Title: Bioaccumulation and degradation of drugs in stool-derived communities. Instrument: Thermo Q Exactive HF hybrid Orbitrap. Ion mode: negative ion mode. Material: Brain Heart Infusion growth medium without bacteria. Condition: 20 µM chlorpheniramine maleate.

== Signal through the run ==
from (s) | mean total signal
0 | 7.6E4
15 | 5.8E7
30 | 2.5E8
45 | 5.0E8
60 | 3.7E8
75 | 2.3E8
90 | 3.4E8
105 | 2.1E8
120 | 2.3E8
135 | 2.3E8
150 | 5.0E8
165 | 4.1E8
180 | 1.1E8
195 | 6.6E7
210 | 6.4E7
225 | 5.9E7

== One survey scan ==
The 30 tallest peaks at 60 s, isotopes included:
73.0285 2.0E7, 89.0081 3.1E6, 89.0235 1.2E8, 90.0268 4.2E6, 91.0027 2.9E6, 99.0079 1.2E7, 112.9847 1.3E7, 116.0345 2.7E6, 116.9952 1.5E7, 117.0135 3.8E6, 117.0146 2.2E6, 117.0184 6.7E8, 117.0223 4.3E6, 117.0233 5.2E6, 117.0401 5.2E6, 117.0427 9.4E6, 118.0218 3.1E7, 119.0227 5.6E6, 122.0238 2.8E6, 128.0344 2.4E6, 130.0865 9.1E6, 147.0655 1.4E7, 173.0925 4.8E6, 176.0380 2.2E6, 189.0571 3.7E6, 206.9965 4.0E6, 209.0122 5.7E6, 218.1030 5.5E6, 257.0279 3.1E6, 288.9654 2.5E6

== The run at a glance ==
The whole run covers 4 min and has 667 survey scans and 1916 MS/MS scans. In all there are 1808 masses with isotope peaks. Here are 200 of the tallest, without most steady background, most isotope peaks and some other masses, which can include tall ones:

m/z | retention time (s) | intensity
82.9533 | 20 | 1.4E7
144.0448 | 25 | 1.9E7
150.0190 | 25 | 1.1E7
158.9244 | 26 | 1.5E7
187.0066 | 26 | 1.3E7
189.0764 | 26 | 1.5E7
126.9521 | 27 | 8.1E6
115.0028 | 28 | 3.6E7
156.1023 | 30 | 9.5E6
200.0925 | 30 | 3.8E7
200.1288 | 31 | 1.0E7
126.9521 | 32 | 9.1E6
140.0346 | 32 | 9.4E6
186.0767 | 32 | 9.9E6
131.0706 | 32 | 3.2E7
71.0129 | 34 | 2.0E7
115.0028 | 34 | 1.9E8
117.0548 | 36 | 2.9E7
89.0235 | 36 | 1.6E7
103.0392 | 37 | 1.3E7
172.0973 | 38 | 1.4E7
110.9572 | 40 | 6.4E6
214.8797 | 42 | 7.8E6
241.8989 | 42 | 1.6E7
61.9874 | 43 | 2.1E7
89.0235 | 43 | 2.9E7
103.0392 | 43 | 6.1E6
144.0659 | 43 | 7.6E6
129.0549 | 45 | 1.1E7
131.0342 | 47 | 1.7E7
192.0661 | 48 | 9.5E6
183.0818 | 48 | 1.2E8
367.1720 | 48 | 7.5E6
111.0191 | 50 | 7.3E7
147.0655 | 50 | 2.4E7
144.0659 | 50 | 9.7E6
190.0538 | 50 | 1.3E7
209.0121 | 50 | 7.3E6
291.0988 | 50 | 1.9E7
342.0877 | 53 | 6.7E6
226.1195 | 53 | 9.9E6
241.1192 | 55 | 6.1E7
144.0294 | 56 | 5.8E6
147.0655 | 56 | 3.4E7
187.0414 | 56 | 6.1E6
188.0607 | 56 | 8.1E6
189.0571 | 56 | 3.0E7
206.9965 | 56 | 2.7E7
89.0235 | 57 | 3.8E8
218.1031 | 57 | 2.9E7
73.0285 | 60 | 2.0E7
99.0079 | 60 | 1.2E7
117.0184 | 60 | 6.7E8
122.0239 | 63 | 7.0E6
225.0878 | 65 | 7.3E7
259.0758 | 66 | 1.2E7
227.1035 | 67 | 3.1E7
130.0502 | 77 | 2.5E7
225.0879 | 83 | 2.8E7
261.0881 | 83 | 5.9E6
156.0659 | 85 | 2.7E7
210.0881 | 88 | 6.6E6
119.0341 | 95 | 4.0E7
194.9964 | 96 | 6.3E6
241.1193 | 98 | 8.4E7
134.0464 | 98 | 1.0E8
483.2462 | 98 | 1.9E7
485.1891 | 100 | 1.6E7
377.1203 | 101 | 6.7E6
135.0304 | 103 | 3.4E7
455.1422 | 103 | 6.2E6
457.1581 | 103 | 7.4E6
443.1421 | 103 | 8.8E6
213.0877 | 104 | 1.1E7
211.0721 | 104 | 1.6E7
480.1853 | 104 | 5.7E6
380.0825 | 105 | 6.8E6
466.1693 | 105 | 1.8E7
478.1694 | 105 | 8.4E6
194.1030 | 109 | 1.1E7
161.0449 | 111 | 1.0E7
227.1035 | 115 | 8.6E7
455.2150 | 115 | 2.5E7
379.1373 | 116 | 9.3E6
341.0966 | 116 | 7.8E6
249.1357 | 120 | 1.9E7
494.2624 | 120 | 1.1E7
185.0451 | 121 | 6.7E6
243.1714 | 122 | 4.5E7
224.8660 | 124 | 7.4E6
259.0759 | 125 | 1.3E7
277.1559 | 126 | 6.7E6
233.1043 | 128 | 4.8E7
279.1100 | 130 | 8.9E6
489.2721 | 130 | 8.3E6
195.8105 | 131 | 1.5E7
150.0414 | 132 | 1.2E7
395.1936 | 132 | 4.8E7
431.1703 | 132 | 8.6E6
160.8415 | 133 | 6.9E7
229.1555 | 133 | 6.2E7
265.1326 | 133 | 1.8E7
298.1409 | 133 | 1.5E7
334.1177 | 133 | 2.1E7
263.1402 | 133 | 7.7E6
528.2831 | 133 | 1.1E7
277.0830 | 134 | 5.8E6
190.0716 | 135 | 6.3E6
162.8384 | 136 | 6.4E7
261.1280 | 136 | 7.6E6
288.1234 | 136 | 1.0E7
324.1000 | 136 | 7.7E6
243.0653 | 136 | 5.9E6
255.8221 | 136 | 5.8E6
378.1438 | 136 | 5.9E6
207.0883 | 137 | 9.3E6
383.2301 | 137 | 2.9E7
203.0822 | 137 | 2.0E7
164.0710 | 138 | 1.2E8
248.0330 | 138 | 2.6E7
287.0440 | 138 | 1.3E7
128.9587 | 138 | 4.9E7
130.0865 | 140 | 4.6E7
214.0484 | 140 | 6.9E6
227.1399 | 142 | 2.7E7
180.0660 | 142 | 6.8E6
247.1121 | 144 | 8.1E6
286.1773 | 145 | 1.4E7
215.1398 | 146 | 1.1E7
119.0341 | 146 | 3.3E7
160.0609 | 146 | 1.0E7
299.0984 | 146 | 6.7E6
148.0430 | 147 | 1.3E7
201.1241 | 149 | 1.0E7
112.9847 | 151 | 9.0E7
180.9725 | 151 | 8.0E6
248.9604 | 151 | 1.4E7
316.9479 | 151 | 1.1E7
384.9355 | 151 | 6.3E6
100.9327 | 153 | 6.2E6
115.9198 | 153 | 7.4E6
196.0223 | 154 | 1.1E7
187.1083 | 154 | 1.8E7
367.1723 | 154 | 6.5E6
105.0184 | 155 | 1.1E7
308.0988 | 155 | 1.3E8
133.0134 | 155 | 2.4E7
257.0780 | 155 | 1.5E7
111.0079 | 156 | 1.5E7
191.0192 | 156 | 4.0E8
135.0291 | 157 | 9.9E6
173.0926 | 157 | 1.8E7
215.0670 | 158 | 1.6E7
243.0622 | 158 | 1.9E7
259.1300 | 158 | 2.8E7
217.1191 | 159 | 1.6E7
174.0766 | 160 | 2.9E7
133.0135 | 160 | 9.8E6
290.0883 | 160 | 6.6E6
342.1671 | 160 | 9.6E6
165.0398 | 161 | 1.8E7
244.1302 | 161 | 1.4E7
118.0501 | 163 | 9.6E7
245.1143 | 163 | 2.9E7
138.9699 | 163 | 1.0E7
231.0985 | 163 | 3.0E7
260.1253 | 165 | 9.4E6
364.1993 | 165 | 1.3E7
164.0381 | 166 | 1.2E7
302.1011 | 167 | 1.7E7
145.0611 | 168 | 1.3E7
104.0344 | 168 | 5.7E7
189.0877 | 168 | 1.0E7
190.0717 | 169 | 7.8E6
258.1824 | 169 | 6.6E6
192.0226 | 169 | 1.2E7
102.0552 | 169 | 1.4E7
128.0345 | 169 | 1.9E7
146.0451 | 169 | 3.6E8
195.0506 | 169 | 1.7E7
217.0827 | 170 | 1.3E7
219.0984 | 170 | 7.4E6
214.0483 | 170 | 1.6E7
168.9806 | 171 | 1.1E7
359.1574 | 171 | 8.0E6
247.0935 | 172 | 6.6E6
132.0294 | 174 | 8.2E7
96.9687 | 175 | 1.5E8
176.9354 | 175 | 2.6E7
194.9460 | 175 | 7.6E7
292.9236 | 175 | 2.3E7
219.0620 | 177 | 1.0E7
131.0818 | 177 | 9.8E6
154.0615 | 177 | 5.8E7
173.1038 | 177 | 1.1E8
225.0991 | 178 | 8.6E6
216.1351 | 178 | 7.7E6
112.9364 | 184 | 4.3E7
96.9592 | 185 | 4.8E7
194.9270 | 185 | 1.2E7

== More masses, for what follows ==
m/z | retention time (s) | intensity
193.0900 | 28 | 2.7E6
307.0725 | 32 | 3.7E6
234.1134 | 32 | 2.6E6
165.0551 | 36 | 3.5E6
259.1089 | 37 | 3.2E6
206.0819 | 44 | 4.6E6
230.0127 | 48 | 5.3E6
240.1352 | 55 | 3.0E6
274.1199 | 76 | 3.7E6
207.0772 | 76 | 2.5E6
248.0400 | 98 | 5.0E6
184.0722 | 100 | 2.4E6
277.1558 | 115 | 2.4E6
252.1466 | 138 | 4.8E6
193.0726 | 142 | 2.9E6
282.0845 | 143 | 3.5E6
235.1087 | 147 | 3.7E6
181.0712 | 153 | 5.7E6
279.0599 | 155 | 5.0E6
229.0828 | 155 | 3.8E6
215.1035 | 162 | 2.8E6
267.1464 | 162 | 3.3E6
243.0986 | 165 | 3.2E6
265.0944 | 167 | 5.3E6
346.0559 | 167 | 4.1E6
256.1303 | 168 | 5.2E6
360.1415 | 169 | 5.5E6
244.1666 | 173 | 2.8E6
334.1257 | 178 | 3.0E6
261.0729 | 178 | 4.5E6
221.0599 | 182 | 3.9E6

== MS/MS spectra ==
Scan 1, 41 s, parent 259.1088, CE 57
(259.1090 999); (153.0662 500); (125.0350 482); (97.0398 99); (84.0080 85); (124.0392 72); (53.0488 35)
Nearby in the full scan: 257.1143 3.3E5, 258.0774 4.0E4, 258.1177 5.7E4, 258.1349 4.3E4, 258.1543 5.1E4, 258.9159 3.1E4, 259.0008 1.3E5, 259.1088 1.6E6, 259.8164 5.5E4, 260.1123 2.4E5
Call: C14H16N2O3, seen as [M-H]-. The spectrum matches cyclo(tyrosyl-prolyl), O=C1C(Cc2ccc(O)cc2)N=C(O)C2CCCN12 (MSI level 2).
Peak assignments:
84.0080: C3H2NO2- loss of C11H13NO
97.0398: C4H5N2O- loss of C10H10O2
124.0392: C6H6NO2- loss of C8H9NO
125.0350: C5H5N2O2- loss of C9H10O
153.0662: C7H9N2O2- (piece *C1N=C(O)C2CCCN2C1=O)
259.1090: C14H15N2O3- (precursor)

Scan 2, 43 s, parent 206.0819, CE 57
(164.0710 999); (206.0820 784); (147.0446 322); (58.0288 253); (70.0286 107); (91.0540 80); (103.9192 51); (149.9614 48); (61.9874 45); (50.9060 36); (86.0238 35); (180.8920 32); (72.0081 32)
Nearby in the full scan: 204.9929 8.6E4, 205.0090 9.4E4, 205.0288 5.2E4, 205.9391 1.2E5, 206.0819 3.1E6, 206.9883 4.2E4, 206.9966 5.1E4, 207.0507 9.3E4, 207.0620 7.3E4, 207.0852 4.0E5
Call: [M-H]-, C11H13NO3, CC(=O)NC(Cc1ccccc1)C(=O)O, N-acetylphenylalanine [level 2].
Peak assignments:
58.0288: C2H4NO- loss of C9H8O2
70.0286: C3H4NO- loss of C8H8O2
72.0081: C2H2NO2- loss of C9H10O
91.0540: C7H7- (piece *Cc1ccccc1)
147.0446: C9H7O2- (piece *C(Cc1ccccc1)C(=O)O)
164.0710: C9H10NO2- loss of C2H2O
206.0820: C11H12NO3- (precursor)

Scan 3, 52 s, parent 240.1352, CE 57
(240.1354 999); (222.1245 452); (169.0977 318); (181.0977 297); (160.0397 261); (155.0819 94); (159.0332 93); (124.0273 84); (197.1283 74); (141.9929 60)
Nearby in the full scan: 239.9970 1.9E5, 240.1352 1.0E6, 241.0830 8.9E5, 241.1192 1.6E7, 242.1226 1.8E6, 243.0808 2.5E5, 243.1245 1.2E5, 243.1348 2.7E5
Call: Tentatively CC(C)CC1NC(=O)C(CCC(N)=O)NC1=O or a related isomer (C11H19N3O3, [M-H]-). Likely class: Carboxylic acids and derivatives.
Peak assignments:
155.0819: C7H11N2O2- loss of C4H7NO
169.0977: C8H13N2O2- loss of C3H5NO
181.0977: C9H13N2O2- loss of C2H5NO
197.1283: C10H17N2O2- loss of HNCO
222.1245: C11H16N3O2- loss of H2O
240.1354: C11H18N3O3- (precursor)

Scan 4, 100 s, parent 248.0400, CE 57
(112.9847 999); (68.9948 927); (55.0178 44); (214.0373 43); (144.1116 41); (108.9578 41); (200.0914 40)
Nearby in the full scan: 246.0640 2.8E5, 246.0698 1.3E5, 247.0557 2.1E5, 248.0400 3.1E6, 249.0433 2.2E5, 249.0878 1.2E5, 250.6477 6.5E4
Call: Likely Adenine, Nc1nc[nH]c2ncnc1-2 (C5H5N5, [M+CF3COO]-). This ion alone may not settle the call.
Peak assignments:
55.0178: C3H3O- loss of C4H2F3N5O
68.9948: CF3- loss of C6H5N5O2
112.9847: C2F3O2- loss of C5H5N5

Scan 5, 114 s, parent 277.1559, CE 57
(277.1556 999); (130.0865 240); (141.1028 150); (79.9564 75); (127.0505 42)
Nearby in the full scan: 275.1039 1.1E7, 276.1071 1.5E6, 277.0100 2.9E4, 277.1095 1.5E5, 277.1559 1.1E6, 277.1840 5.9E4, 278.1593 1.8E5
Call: Tentatively H-Phe-Leu-OH, CC(C)CC(NC(=O)C(N)Cc1ccccc1)C(=O)O or a related isomer (C15H22N2O3, [M-H]-).
Structure candidates for C15H22N2O3 [M-H]-, most likely first:
H-Phe-Leu-OH, CC(C)CC(NC(=O)C(N)Cc1ccccc1)C(=O)O 0.15
Phenylalanylisoleucine, CCC(C)C(NC(=O)C(N)Cc1ccccc1)C(=O)O 0.13
none of these 0.72
Peak assignments:
127.0505: C5H7N2O2- loss of C10H14O
130.0865: C6H12NO2- loss of C9H9NO
141.1028: C7H13N2O- loss of C8H8O2
277.1556: C15H21N2O3- (precursor)

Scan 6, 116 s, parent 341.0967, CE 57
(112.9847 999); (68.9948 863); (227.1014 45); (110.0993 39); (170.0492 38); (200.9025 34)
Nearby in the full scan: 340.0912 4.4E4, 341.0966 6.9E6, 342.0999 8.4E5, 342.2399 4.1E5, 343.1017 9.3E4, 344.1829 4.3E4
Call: Tentatively Pyroglutamylvaline, CC(C)C(NC(=O)C1CCC(=O)N1)C(=O)O or a related isomer (C10H16N2O4, [M+CF3COO]-). This ion alone may not settle the call.
Peak assignments:
68.9948: CF3-
112.9847: C2F3O2-

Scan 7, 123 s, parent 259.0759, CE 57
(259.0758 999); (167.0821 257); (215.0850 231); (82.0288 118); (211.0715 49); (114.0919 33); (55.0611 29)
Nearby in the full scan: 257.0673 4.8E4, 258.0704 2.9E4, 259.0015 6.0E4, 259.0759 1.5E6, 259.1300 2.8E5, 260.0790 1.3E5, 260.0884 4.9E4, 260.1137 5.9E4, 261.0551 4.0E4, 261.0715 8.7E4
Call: [M-H]- of C10H16N2O4S; probably PyroGlu-Met, CSCCC(NC(=O)C1CCC(=O)N1)C(=O)O or a near isomer.
Peak assignments:
82.0288: C4H4NO- loss of C6H11NO3S
114.0919: C6H12NO- loss of C4H3NO3S
167.0821: C8H11N2O2- loss of C2H4O2S
211.0715: C9H11N2O4- loss of CH4S
215.0850: C9H15N2O2S- loss of CO2
259.0758: C10H15N2O4S- (precursor)

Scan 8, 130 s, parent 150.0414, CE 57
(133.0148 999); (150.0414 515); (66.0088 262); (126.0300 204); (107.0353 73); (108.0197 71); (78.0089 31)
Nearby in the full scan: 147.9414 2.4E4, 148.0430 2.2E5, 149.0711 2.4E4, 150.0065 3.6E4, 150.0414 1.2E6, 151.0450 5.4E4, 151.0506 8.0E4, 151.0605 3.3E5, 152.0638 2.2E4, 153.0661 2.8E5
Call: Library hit: guanine; C5H5N5O; [M-H]-; N=c1nc(O)c2nc[nH]c2[nH]1. Regioisomers cannot be ruled out by MS2.
Peak assignments:
78.0089: C3N3- loss of C2H4N2O
107.0353: C4H3N4- loss of HNCO
108.0197: C4H2N3O- loss of CH2N2
150.0414: C5H4N5O- (precursor)

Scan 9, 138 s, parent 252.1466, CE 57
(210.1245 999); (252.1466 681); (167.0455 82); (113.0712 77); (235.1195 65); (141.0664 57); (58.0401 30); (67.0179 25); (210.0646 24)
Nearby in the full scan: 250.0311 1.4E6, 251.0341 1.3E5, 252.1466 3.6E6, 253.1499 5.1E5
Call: Tentatively Verpacamide A, NC(N)=NCCCC1NC(=O)C2CCCN2C1=O or a related isomer (C11H19N5O2, [M-H]-).
Peak assignments:
113.0712: C5H9N2O- loss of C6H9N3O
141.0664: C6H9N2O2- loss of C5H9N3
210.1245: C10H16N3O2- loss of CH2N2
235.1195: C11H15N4O2- loss of NH3
252.1466: C11H18N5O2- (precursor)

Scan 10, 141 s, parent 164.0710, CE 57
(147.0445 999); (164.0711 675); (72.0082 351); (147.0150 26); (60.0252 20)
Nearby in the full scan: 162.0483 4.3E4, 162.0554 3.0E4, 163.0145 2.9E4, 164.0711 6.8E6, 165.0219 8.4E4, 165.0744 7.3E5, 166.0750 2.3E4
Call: C9H11NO2, seen as [M-H]-; assigned to Phenylalanine, NC(Cc1ccccc1)C(=O)O.
Structure candidates for C9H11NO2 [M-H]-, most likely first:
Phenylalanine, NC(Cc1ccccc1)C(=O)O 0.97
none of these 0.03
Peak assignments:
72.0082: C2H2NO2- loss of C7H8
147.0445: C9H7O2- loss of NH3
164.0711: C9H10NO2- (precursor)

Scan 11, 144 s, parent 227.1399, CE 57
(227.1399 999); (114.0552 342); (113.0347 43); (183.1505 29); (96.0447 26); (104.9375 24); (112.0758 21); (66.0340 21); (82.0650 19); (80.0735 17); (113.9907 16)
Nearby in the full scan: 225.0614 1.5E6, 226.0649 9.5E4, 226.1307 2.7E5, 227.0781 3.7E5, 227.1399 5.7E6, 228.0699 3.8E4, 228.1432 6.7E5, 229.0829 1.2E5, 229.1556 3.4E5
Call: [M-H]- of C11H20N2O3; probably Leucylproline, CC(C)CC(N)C(=O)N1CCCC1C(=O)O or a near isomer.
Peak assignments:
66.0340: C4H4N- loss of C7H15NO3
82.0650: C5H8N- loss of C6H11NO3
96.0447: C5H6NO- loss of C6H13NO2
112.0758: C6H10NO- loss of C5H9NO2
113.0347: C4H5N2O2- loss of C7H14O
114.0552: C5H8NO2- loss of C6H11NO
183.1505: C10H19N2O- loss of CO2
227.1399: C11H19N2O3- (precursor)

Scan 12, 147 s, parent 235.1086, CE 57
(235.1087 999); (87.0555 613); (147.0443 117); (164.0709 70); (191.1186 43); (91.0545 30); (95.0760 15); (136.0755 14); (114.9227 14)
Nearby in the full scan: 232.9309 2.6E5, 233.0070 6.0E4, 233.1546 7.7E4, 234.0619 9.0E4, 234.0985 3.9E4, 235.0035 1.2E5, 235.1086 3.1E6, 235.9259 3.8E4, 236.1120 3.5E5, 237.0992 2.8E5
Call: [M-H]-, C12H16N2O3, CC(N)C(=O)NC(Cc1ccccc1)C(=O)O, Ala-phe [level 2].
Peak assignments:
87.0555: C3H7N2O- loss of C9H8O2
91.0545: C7H7- (piece *Cc1ccccc1)
147.0443: C9H7O2- (piece *C(Cc1ccccc1)C(=O)O)
164.0709: C9H10NO2- (piece *NC(Cc1ccccc1)C(=O)O)
191.1186: C11H15N2O- loss of CO2
235.1087: C12H15N2O3- (precursor)

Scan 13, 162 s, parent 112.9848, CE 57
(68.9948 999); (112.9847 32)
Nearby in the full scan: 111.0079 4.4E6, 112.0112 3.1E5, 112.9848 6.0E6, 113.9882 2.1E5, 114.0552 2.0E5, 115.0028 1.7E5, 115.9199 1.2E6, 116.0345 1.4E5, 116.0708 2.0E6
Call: Likely Trifluoroacetic acid, O=C(O)C(F)(F)F (C2HF3O2, [M-H]-). A better scan would help confirm this.
Structure candidates for C2HF3O2 [M-H]-, most likely first:
Trifluoroacetic acid, O=C(O)C(F)(F)F 0.78
none of these 0.22
Peak assignments:
68.9948: CF3- loss of CO2
112.9847: C2F3O2- (precursor)

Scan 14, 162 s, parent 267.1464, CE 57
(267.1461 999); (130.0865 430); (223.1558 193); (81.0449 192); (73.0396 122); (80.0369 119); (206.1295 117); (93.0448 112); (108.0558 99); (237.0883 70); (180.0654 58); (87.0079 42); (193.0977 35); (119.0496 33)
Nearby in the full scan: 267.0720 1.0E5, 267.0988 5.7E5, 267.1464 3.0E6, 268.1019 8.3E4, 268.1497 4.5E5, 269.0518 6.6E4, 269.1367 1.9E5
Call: Tentatively Histidinyl-Leucine, CC(C)CC(NC(=O)C(N)Cc1c[nH]cn1)C(=O)O or a related isomer (C12H20N4O3, [M-H]-).
Structure candidates for C12H20N4O3 [M-H]-, most likely first:
Histidinyl-Leucine, CC(C)CC(NC(=O)C(N)Cc1c[nH]cn1)C(=O)O 0.26
Histidinyl-Isoleucine, CCC(C)C(NC(=O)C(N)Cc1c[nH]cn1)C(=O)O 0.16
none of these 0.58
Peak assignments:
73.0396: C2H5N2O- loss of C10H14N2O2
81.0449: C4H5N2- loss of C8H14N2O3
87.0079: C3H3O3- loss of C9H16N4
93.0448: C5H5N2- loss of C7H14N2O3
108.0558: C5H6N3- loss of C7H13NO3
119.0496: C8H7O- loss of C4H12N4O2
130.0865: C6H12NO2- loss of C6H7N3O
180.0654: C9H10NO3- loss of C3H9N3
193.0977: C10H13N2O2- loss of C2H6N2O
206.1295: C11H16N3O- loss of CH3NO2
223.1558: C11H19N4O- loss of CO2
267.1461: C12H19N4O3- (precursor)

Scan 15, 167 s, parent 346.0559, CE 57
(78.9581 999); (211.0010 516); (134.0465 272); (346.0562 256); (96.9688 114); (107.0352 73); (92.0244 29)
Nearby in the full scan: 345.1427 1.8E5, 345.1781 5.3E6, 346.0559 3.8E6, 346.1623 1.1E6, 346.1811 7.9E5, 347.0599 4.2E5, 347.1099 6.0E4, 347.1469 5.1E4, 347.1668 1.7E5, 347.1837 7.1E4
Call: [M-H]- of 3'-AMP (C10H14N5O7P); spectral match. Nc1ncnc2c1ncn2C1OC(CO)C(OP(=O)(O)O)C1O Ambiguous: adenosine 5'-monophosphate (Nc1ncnc2c1ncn2C1OC(COP(=O)(O)O)C(O)C1O) fits too.
Peak assignments:
78.9581: O3P-
92.0244: C4H2N3-
96.9688: H2O4P-
346.0562: C10H13N5O7P- (precursor)

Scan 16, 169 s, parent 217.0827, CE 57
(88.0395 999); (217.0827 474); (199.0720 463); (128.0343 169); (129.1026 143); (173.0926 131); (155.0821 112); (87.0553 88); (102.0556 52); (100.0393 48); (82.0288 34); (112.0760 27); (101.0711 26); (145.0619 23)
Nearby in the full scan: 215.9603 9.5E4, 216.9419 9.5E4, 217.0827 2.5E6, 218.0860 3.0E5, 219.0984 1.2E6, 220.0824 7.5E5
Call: [M-H]- of C8H14N2O5; probably Alanine glutamate, CC(N)C(=O)NC(CCC(=O)O)C(=O)O or a near isomer.
Peak assignments:
87.0553: C3H7N2O- loss of C5H6O4
88.0395: C3H6NO2- loss of C5H7NO3
100.0393: C4H6NO2- loss of C4H7NO3
102.0556: C4H8NO2- loss of C4H5NO3
128.0343: C5H6NO3- loss of C3H7NO2
129.1026: C6H13N2O- loss of C2O4
155.0821: C7H11N2O2- loss of CH2O3
173.0926: C7H13N2O3- loss of CO2
199.0720: C8H11N2O4- loss of H2O
217.0827: C8H13N2O5- (precursor)

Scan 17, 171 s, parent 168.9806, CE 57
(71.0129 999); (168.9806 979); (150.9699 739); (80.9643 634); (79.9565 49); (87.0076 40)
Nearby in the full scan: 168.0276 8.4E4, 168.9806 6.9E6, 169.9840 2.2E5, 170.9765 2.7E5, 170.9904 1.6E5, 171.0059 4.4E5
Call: Likely 3-sulfolactic acid, O=C(O)C(O)CS(=O)(=O)O (C3H6O6S, [M-H]-).
Structure candidates for C3H6O6S [M-H]-, most likely first:
3-sulfolactic acid, O=C(O)C(O)CS(=O)(=O)O 0.77
none of these 0.23
Peak assignments:
71.0129: C3H3O2- loss of H2O4S
80.9643: HO3S- loss of C3H4O3
150.9699: C3H3O5S- loss of H2O
168.9806: C3H5O6S- (precursor)

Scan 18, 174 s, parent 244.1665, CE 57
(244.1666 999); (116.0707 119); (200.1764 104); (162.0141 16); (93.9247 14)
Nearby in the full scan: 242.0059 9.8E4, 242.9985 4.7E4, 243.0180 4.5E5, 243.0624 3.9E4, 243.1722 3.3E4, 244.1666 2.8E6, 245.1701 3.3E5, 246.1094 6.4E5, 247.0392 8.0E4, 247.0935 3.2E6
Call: Tentatively Lysylvaline, CC(C)C(NC(=O)C(N)CCCCN)C(=O)O or a related isomer (C11H23N3O3, [M-H]-).
Peak assignments:
116.0707: C5H10NO2- loss of C6H12N2O
200.1764: C10H22N3O- loss of CO2
244.1666: C11H22N3O3- (precursor)

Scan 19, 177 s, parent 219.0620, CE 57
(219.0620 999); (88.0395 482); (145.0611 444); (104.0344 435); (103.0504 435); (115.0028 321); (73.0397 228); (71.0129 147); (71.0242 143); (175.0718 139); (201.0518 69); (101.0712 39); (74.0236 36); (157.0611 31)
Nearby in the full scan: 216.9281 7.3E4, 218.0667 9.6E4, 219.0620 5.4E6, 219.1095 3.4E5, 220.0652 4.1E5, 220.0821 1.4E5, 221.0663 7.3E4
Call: Tentatively H-ser-asp-oh, NC(CO)C(=O)NC(CC(=O)O)C(=O)O or a related isomer (C7H12N2O6, [M-H]-).
Peak assignments:
71.0129: C3H3O2- loss of C4H8N2O4
71.0242: C2H3N2O- loss of C5H8O5
73.0397: C2H5N2O- loss of C5H6O5
74.0236: C2H4NO2- loss of C5H7NO4
88.0395: C3H6NO2- loss of C4H5NO4
101.0712: C4H9N2O- loss of C3H2O5
103.0504: C3H7N2O2- loss of C4H4O4
104.0344: C3H6NO3- loss of C4H5NO3
115.0028: C4H3O4- loss of C3H8N2O2
145.0611: C5H9N2O3- loss of C2H2O3
157.0611: C6H9N2O3- loss of CH2O3
175.0718: C6H11N2O4- loss of CO2
201.0518: C7H9N2O5- loss of H2O
219.0620: C7H11N2O6- (precursor)

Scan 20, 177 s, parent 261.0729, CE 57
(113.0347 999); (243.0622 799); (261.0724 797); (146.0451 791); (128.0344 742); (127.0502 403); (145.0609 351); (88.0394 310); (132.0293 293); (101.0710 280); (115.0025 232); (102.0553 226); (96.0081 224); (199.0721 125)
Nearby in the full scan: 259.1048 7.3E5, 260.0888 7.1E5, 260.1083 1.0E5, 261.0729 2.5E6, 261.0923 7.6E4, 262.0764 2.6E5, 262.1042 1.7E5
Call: [M-H]- of C9H14N2O7. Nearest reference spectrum Asp-Glu, NC(CC(=O)O)C(=O)NC(CCC(=O)O)C(=O)O; the fit is partial, so an isomer is as likely.
Peak assignments:
96.0081: C4H2NO2- loss of C5H11NO5
102.0553: C4H8NO2- loss of C5H5NO5
113.0347: C4H5N2O2- loss of C5H8O5
128.0344: C5H6NO3- loss of C4H7NO4
146.0451: C5H8NO4- loss of C4H5NO3
199.0721: C8H11N2O4- loss of CH2O3
243.0622: C9H11N2O6- loss of H2O
261.0724: C9H13N2O7- (precursor)

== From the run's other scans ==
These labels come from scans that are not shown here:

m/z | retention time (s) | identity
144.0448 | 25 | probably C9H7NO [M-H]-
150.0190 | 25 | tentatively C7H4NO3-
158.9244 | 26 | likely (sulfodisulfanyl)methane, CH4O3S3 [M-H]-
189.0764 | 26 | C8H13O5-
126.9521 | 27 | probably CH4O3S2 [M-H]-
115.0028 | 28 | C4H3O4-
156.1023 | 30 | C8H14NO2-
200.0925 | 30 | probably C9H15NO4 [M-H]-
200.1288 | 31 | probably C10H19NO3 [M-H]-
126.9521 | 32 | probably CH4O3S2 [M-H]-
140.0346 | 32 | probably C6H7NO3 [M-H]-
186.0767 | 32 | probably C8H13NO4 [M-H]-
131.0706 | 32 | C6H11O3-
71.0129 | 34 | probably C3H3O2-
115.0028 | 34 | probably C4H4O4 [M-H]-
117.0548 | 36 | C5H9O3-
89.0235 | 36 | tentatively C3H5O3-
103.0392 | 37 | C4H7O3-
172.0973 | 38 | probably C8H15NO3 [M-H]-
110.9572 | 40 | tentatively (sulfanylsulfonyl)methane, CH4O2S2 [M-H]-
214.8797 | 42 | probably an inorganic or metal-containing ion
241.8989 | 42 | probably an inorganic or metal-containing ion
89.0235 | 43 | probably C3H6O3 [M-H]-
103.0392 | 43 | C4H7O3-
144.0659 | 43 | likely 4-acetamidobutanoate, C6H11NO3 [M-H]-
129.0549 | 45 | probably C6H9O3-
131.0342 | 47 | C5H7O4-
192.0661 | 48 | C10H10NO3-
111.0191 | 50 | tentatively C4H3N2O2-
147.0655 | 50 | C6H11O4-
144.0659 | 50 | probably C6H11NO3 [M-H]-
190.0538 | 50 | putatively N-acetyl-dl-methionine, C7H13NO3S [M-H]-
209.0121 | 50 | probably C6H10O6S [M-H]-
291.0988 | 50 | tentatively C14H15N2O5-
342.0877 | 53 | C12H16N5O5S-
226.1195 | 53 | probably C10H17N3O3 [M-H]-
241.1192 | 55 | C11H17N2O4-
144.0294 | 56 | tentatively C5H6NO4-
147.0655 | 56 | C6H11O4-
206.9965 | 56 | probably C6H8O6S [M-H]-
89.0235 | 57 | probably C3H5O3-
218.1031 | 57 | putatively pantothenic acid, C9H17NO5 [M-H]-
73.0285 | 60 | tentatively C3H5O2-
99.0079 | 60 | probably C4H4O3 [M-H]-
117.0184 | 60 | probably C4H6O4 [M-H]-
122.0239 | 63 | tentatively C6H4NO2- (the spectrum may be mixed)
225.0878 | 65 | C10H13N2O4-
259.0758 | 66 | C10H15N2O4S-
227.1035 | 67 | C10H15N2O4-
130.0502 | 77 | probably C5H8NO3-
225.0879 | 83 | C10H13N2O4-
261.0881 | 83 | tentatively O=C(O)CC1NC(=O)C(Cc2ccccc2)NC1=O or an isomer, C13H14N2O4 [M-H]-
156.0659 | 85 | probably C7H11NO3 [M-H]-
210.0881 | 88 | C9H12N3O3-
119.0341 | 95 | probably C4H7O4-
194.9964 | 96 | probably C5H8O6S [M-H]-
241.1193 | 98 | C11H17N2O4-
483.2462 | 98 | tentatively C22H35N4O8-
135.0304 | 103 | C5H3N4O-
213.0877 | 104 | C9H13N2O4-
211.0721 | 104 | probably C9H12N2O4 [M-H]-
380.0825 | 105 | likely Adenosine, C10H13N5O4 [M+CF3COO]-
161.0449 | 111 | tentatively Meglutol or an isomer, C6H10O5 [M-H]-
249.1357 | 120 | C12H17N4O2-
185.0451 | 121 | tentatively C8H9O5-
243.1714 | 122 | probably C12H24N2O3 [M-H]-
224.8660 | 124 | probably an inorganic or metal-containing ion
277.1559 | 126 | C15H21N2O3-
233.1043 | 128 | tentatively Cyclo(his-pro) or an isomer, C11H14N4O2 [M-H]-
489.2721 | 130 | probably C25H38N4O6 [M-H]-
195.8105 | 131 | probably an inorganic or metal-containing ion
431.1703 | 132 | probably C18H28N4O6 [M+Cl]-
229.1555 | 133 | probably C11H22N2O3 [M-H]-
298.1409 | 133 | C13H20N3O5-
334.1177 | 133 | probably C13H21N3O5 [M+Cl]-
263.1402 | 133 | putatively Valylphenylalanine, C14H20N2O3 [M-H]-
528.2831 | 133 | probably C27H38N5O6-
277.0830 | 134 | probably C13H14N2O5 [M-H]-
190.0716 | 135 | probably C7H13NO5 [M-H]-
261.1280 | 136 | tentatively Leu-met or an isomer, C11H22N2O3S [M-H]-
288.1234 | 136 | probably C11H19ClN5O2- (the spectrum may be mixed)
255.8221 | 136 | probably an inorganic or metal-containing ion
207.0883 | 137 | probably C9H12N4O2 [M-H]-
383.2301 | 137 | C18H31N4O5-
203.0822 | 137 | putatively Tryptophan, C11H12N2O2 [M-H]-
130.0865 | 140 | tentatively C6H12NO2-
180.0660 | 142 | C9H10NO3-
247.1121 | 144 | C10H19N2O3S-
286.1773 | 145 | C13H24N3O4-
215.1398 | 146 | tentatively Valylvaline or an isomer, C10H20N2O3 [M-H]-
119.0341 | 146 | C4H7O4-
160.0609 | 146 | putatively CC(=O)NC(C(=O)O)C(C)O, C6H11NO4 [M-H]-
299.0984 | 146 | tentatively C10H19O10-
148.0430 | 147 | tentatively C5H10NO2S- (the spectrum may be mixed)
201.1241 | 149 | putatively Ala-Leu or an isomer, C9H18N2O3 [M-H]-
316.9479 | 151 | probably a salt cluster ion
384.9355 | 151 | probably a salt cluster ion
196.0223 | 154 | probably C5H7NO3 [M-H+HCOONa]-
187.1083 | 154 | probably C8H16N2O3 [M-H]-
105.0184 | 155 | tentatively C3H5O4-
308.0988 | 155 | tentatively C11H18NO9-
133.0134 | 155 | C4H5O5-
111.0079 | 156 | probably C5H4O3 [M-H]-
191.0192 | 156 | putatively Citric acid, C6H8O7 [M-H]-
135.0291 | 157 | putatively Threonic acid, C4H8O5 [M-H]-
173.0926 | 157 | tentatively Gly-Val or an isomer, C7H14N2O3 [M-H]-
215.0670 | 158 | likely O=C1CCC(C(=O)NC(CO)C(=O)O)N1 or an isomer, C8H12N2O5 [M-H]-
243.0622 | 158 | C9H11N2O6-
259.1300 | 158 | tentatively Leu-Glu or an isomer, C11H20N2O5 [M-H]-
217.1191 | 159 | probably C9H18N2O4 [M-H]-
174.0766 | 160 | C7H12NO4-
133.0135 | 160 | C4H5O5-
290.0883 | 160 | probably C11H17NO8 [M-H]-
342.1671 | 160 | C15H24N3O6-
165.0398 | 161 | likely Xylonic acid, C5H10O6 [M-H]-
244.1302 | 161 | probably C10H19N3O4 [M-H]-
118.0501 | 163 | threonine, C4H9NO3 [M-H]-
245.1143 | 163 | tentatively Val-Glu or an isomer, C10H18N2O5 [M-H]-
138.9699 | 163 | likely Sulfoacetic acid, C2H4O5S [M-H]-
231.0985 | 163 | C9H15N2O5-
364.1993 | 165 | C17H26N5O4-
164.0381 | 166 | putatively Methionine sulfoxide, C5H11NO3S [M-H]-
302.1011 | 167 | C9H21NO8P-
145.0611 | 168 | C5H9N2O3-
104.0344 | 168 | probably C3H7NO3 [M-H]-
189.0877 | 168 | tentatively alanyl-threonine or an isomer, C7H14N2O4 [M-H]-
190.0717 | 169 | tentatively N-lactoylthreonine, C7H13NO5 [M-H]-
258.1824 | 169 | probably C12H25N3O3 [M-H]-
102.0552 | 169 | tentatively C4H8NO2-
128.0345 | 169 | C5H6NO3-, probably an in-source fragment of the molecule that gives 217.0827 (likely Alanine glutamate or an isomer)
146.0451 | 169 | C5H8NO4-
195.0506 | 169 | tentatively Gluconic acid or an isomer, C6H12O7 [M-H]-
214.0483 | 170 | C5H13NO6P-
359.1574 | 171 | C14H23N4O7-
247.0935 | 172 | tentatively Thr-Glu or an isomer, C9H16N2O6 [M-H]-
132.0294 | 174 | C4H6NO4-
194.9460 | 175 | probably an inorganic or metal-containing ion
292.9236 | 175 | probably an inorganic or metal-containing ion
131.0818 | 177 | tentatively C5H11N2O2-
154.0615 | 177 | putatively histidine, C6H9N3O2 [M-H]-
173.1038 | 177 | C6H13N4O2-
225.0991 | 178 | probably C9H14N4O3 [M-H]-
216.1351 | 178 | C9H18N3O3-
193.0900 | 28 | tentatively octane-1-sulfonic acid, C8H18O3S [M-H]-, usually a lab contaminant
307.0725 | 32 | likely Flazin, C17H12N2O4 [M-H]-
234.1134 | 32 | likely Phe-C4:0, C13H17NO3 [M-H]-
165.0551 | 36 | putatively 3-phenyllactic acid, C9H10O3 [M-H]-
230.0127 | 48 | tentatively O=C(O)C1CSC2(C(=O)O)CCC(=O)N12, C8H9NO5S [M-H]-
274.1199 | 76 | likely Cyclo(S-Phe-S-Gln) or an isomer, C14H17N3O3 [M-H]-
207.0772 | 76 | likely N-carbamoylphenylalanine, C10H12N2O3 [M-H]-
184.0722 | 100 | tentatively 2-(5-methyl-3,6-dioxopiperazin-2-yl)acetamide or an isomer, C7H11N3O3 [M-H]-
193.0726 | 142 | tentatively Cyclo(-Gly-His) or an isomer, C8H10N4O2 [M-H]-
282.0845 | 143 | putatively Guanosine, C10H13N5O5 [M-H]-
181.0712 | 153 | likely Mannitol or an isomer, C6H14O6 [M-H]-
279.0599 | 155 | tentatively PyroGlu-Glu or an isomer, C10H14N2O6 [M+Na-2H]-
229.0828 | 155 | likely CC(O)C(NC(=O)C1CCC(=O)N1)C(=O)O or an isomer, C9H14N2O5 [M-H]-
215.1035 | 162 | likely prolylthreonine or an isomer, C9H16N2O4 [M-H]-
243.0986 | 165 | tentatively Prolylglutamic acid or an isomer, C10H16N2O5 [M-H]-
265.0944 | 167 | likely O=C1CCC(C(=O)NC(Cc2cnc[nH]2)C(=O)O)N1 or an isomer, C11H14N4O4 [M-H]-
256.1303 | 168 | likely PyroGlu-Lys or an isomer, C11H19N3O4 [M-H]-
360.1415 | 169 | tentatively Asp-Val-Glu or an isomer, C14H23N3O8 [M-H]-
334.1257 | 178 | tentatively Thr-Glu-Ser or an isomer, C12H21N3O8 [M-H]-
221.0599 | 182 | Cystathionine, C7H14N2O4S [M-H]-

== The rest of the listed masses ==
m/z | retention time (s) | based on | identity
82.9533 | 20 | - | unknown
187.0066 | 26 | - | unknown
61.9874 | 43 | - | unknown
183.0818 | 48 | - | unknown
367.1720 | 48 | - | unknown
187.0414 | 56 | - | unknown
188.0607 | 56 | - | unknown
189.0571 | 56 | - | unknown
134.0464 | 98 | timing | probably [M-H]- of the molecule that gives 248.0400 (likely Adenine)
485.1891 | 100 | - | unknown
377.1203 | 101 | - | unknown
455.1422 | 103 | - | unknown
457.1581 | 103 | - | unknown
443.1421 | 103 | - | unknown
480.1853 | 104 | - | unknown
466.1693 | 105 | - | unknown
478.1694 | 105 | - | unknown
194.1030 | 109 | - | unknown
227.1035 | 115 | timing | probably [M-H]- of the molecule that gives 341.0966 (tentatively Pyroglutamylvaline or an isomer)
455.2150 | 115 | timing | probably [2M-H]- of the molecule that gives 341.0966 (tentatively Pyroglutamylvaline or an isomer)
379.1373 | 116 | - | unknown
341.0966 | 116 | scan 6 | tentatively Pyroglutamylvaline or an isomer, C10H16N2O4 [M+CF3COO]-
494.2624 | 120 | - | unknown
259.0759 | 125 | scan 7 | likely PyroGlu-Met or an isomer, C10H16N2O4S [M-H]-
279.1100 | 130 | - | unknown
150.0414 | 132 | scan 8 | putatively guanine, C5H5N5O [M-H]-
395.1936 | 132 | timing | probably [M-H]- of the molecule that gives 431.1703 (C18H28N4O6)
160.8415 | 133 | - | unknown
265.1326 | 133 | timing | probably [M+Cl]- of the molecule that gives 229.1555 (C11H22N2O3)
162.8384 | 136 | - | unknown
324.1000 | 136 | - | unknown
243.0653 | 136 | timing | probably [M+Cl]- of the molecule that gives 207.0883 (C9H12N4O2)
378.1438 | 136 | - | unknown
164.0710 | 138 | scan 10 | Phenylalanine, C9H11NO2 [M-H]-
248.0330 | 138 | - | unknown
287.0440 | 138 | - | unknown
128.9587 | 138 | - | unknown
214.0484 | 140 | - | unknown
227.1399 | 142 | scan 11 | likely Leucylproline or an isomer, C11H20N2O3 [M-H]-
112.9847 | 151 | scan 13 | likely Trifluoroacetic acid, C2HF3O2 [M-H]-, usually a lab contaminant
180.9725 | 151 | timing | probably [M-H+HCOONa]- of the molecule that gives 112.9847 (likely Trifluoroacetic acid), usually a lab contaminant
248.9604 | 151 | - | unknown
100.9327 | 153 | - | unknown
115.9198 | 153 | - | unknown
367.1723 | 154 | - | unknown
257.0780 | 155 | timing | probably [M-H]- of the molecule that gives 279.0599 (tentatively PyroGlu-Glu or an isomer)
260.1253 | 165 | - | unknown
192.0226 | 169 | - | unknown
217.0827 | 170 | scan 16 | likely Alanine glutamate or an isomer, C8H14N2O5 [M-H]-
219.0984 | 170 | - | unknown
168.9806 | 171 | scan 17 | likely 3-sulfolactic acid, C3H6O6S [M-H]-
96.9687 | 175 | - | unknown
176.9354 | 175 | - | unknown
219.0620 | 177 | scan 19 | tentatively H-ser-asp-oh or an isomer, C7H12N2O6 [M-H]-
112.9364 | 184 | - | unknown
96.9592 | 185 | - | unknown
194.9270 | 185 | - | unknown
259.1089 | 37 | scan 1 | putatively cyclo(tyrosyl-prolyl), C14H16N2O3 [M-H]-
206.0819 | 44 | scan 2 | putatively N-acetylphenylalanine, C11H13NO3 [M-H]-
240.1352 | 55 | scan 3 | tentatively CC(C)CC1NC(=O)C(CCC(N)=O)NC1=O or an isomer, C11H19N3O3 [M-H]-
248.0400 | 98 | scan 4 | likely Adenine, C5H5N5 [M+CF3COO]-
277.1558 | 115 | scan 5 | tentatively H-Phe-Leu-OH or an isomer, C15H22N2O3 [M-H]-
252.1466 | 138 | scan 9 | tentatively Verpacamide A or an isomer, C11H19N5O2 [M-H]-
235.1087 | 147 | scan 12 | putatively Ala-phe, C12H16N2O3 [M-H]-
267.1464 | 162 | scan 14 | tentatively Histidinyl-Leucine or an isomer, C12H20N4O3 [M-H]-
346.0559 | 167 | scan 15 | putatively 3'-AMP or an isomer, C10H14N5O7P [M-H]-
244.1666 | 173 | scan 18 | tentatively Lysylvaline or an isomer, C11H23N3O3 [M-H]-
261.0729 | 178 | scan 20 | tentatively Asp-Glu or an isomer, C9H14N2O7 [M-H]-

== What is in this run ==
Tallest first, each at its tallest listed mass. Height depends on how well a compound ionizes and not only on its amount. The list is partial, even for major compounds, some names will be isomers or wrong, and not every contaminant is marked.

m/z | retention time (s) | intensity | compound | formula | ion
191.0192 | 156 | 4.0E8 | putatively Citric acid | C6H8O7 | [M-H]-
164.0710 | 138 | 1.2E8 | Phenylalanine | C9H11NO2 | [M-H]-
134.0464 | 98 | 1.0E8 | likely Adenine | C5H5N5 | probably [M-H]-
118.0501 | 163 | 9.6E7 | threonine | C4H9NO3 | [M-H]-
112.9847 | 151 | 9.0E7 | likely Trifluoroacetic acid, usually a lab contaminant | C2HF3O2 | [M-H]-
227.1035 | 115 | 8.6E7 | tentatively Pyroglutamylvaline or an isomer | C10H16N2O4 | probably [M-H]-
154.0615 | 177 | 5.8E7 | putatively histidine | C6H9N3O2 | [M-H]-
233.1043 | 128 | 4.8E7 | tentatively Cyclo(his-pro) or an isomer | C11H14N4O2 | [M-H]-
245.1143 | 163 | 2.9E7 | tentatively Val-Glu or an isomer | C10H18N2O5 | [M-H]-
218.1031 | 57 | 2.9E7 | putatively pantothenic acid | C9H17NO5 | [M-H]-
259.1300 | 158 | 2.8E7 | tentatively Leu-Glu or an isomer | C11H20N2O5 | [M-H]-
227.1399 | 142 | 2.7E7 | likely Leucylproline or an isomer | C11H20N2O3 | [M-H]-
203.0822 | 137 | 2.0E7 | putatively Tryptophan | C11H12N2O2 | [M-H]-
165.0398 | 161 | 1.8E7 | likely Xylonic acid | C5H10O6 | [M-H]-
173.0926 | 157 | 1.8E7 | tentatively Gly-Val or an isomer | C7H14N2O3 | [M-H]-
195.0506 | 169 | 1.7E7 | tentatively Gluconic acid or an isomer | C6H12O7 | [M-H]-
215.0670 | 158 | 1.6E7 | likely O=C1CCC(C(=O)NC(CO)C(=O)O)N1 or an isomer | C8H12N2O5 | [M-H]-
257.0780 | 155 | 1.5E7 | tentatively PyroGlu-Glu or an isomer | C10H14N2O6 | probably [M-H]-
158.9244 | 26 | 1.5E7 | likely (sulfodisulfanyl)methane | CH4O3S3 | [M-H]-
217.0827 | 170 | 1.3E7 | likely Alanine glutamate or an isomer | C8H14N2O5 | [M-H]-
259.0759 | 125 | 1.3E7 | likely PyroGlu-Met or an isomer | C10H16N2O4S | [M-H]-
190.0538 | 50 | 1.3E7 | putatively N-acetyl-dl-methionine | C7H13NO3S | [M-H]-
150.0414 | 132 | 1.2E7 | putatively guanine | C5H5N5O | [M-H]-
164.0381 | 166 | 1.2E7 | putatively Methionine sulfoxide | C5H11NO3S | [M-H]-
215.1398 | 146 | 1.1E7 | tentatively Valylvaline or an isomer | C10H20N2O3 | [M-H]-
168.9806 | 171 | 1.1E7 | likely 3-sulfolactic acid | C3H6O6S | [M-H]-
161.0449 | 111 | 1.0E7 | tentatively Meglutol or an isomer | C6H10O5 | [M-H]-
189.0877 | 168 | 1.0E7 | tentatively alanyl-threonine or an isomer | C7H14N2O4 | [M-H]-
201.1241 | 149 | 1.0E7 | putatively Ala-Leu or an isomer | C9H18N2O3 | [M-H]-
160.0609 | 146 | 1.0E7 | putatively CC(=O)NC(C(=O)O)C(C)O | C6H11NO4 | [M-H]-
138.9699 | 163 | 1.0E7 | likely Sulfoacetic acid | C2H4O5S | [M-H]-
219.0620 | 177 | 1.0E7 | tentatively H-ser-asp-oh or an isomer | C7H12N2O6 | [M-H]-
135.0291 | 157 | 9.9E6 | putatively Threonic acid | C4H8O5 | [M-H]-
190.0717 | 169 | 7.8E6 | tentatively N-lactoylthreonine | C7H13NO5 | [M-H]-
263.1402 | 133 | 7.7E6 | putatively Valylphenylalanine | C14H20N2O3 | [M-H]-
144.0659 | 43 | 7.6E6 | likely 4-acetamidobutanoate | C6H11NO3 | [M-H]-
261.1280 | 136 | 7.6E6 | tentatively Leu-met or an isomer | C11H22N2O3S | [M-H]-
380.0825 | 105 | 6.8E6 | likely Adenosine | C10H13N5O4 | [M+CF3COO]-
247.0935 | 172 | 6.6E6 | tentatively Thr-Glu or an isomer | C9H16N2O6 | [M-H]-
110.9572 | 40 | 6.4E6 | tentatively (sulfanylsulfonyl)methane | CH4O2S2 | [M-H]-
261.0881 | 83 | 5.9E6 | tentatively O=C(O)CC1NC(=O)C(Cc2ccccc2)NC1=O or an isomer | C13H14N2O4 | [M-H]-
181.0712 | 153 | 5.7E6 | likely Mannitol or an isomer | C6H14O6 | [M-H]-
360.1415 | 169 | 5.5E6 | tentatively Asp-Val-Glu or an isomer | C14H23N3O8 | [M-H]-
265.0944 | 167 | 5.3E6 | likely O=C1CCC(C(=O)NC(Cc2cnc[nH]2)C(=O)O)N1 or an isomer | C11H14N4O4 | [M-H]-
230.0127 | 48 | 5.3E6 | tentatively O=C(O)C1CSC2(C(=O)O)CCC(=O)N12 | C8H9NO5S | [M-H]-
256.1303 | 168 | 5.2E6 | likely PyroGlu-Lys or an isomer | C11H19N3O4 | [M-H]-
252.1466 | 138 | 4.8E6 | tentatively Verpacamide A or an isomer | C11H19N5O2 | [M-H]-
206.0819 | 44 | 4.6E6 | putatively N-acetylphenylalanine | C11H13NO3 | [M-H]-
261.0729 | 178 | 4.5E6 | tentatively Asp-Glu or an isomer | C9H14N2O7 | [M-H]-
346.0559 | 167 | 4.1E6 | putatively 3'-AMP or an isomer | C10H14N5O7P | [M-H]-
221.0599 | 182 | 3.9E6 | Cystathionine | C7H14N2O4S | [M-H]-
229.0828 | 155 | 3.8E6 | likely CC(O)C(NC(=O)C1CCC(=O)N1)C(=O)O or an isomer | C9H14N2O5 | [M-H]-
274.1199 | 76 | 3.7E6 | likely Cyclo(S-Phe-S-Gln) or an isomer | C14H17N3O3 | [M-H]-
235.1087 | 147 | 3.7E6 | putatively Ala-phe | C12H16N2O3 | [M-H]-
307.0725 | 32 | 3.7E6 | likely Flazin | C17H12N2O4 | [M-H]-
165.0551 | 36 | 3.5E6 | putatively 3-phenyllactic acid | C9H10O3 | [M-H]-
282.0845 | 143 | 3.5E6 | putatively Guanosine | C10H13N5O5 | [M-H]-
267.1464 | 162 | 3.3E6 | tentatively Histidinyl-Leucine or an isomer | C12H20N4O3 | [M-H]-
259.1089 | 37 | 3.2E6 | putatively cyclo(tyrosyl-prolyl) | C14H16N2O3 | [M-H]-
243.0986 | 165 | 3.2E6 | tentatively Prolylglutamic acid or an isomer | C10H16N2O5 | [M-H]-
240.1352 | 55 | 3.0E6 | tentatively CC(C)CC1NC(=O)C(CCC(N)=O)NC1=O or an isomer | C11H19N3O3 | [M-H]-
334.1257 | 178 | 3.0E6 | tentatively Thr-Glu-Ser or an isomer | C12H21N3O8 | [M-H]-
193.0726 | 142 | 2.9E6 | tentatively Cyclo(-Gly-His) or an isomer | C8H10N4O2 | [M-H]-
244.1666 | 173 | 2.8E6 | tentatively Lysylvaline or an isomer | C11H23N3O3 | [M-H]-
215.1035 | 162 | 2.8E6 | likely prolylthreonine or an isomer | C9H16N2O4 | [M-H]-
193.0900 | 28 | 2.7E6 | tentatively octane-1-sulfonic acid, usually a lab contaminant | C8H18O3S | [M-H]-
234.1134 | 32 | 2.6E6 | likely Phe-C4:0 | C13H17NO3 | [M-H]-
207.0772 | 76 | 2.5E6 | likely N-carbamoylphenylalanine | C10H12N2O3 | [M-H]-
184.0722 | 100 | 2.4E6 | tentatively 2-(5-methyl-3,6-dioxopiperazin-2-yl)acetamide or an isomer | C7H11N3O3 | [M-H]-
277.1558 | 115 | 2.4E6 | tentatively H-Phe-Leu-OH or an isomer | C15H22N2O3 | [M-H]-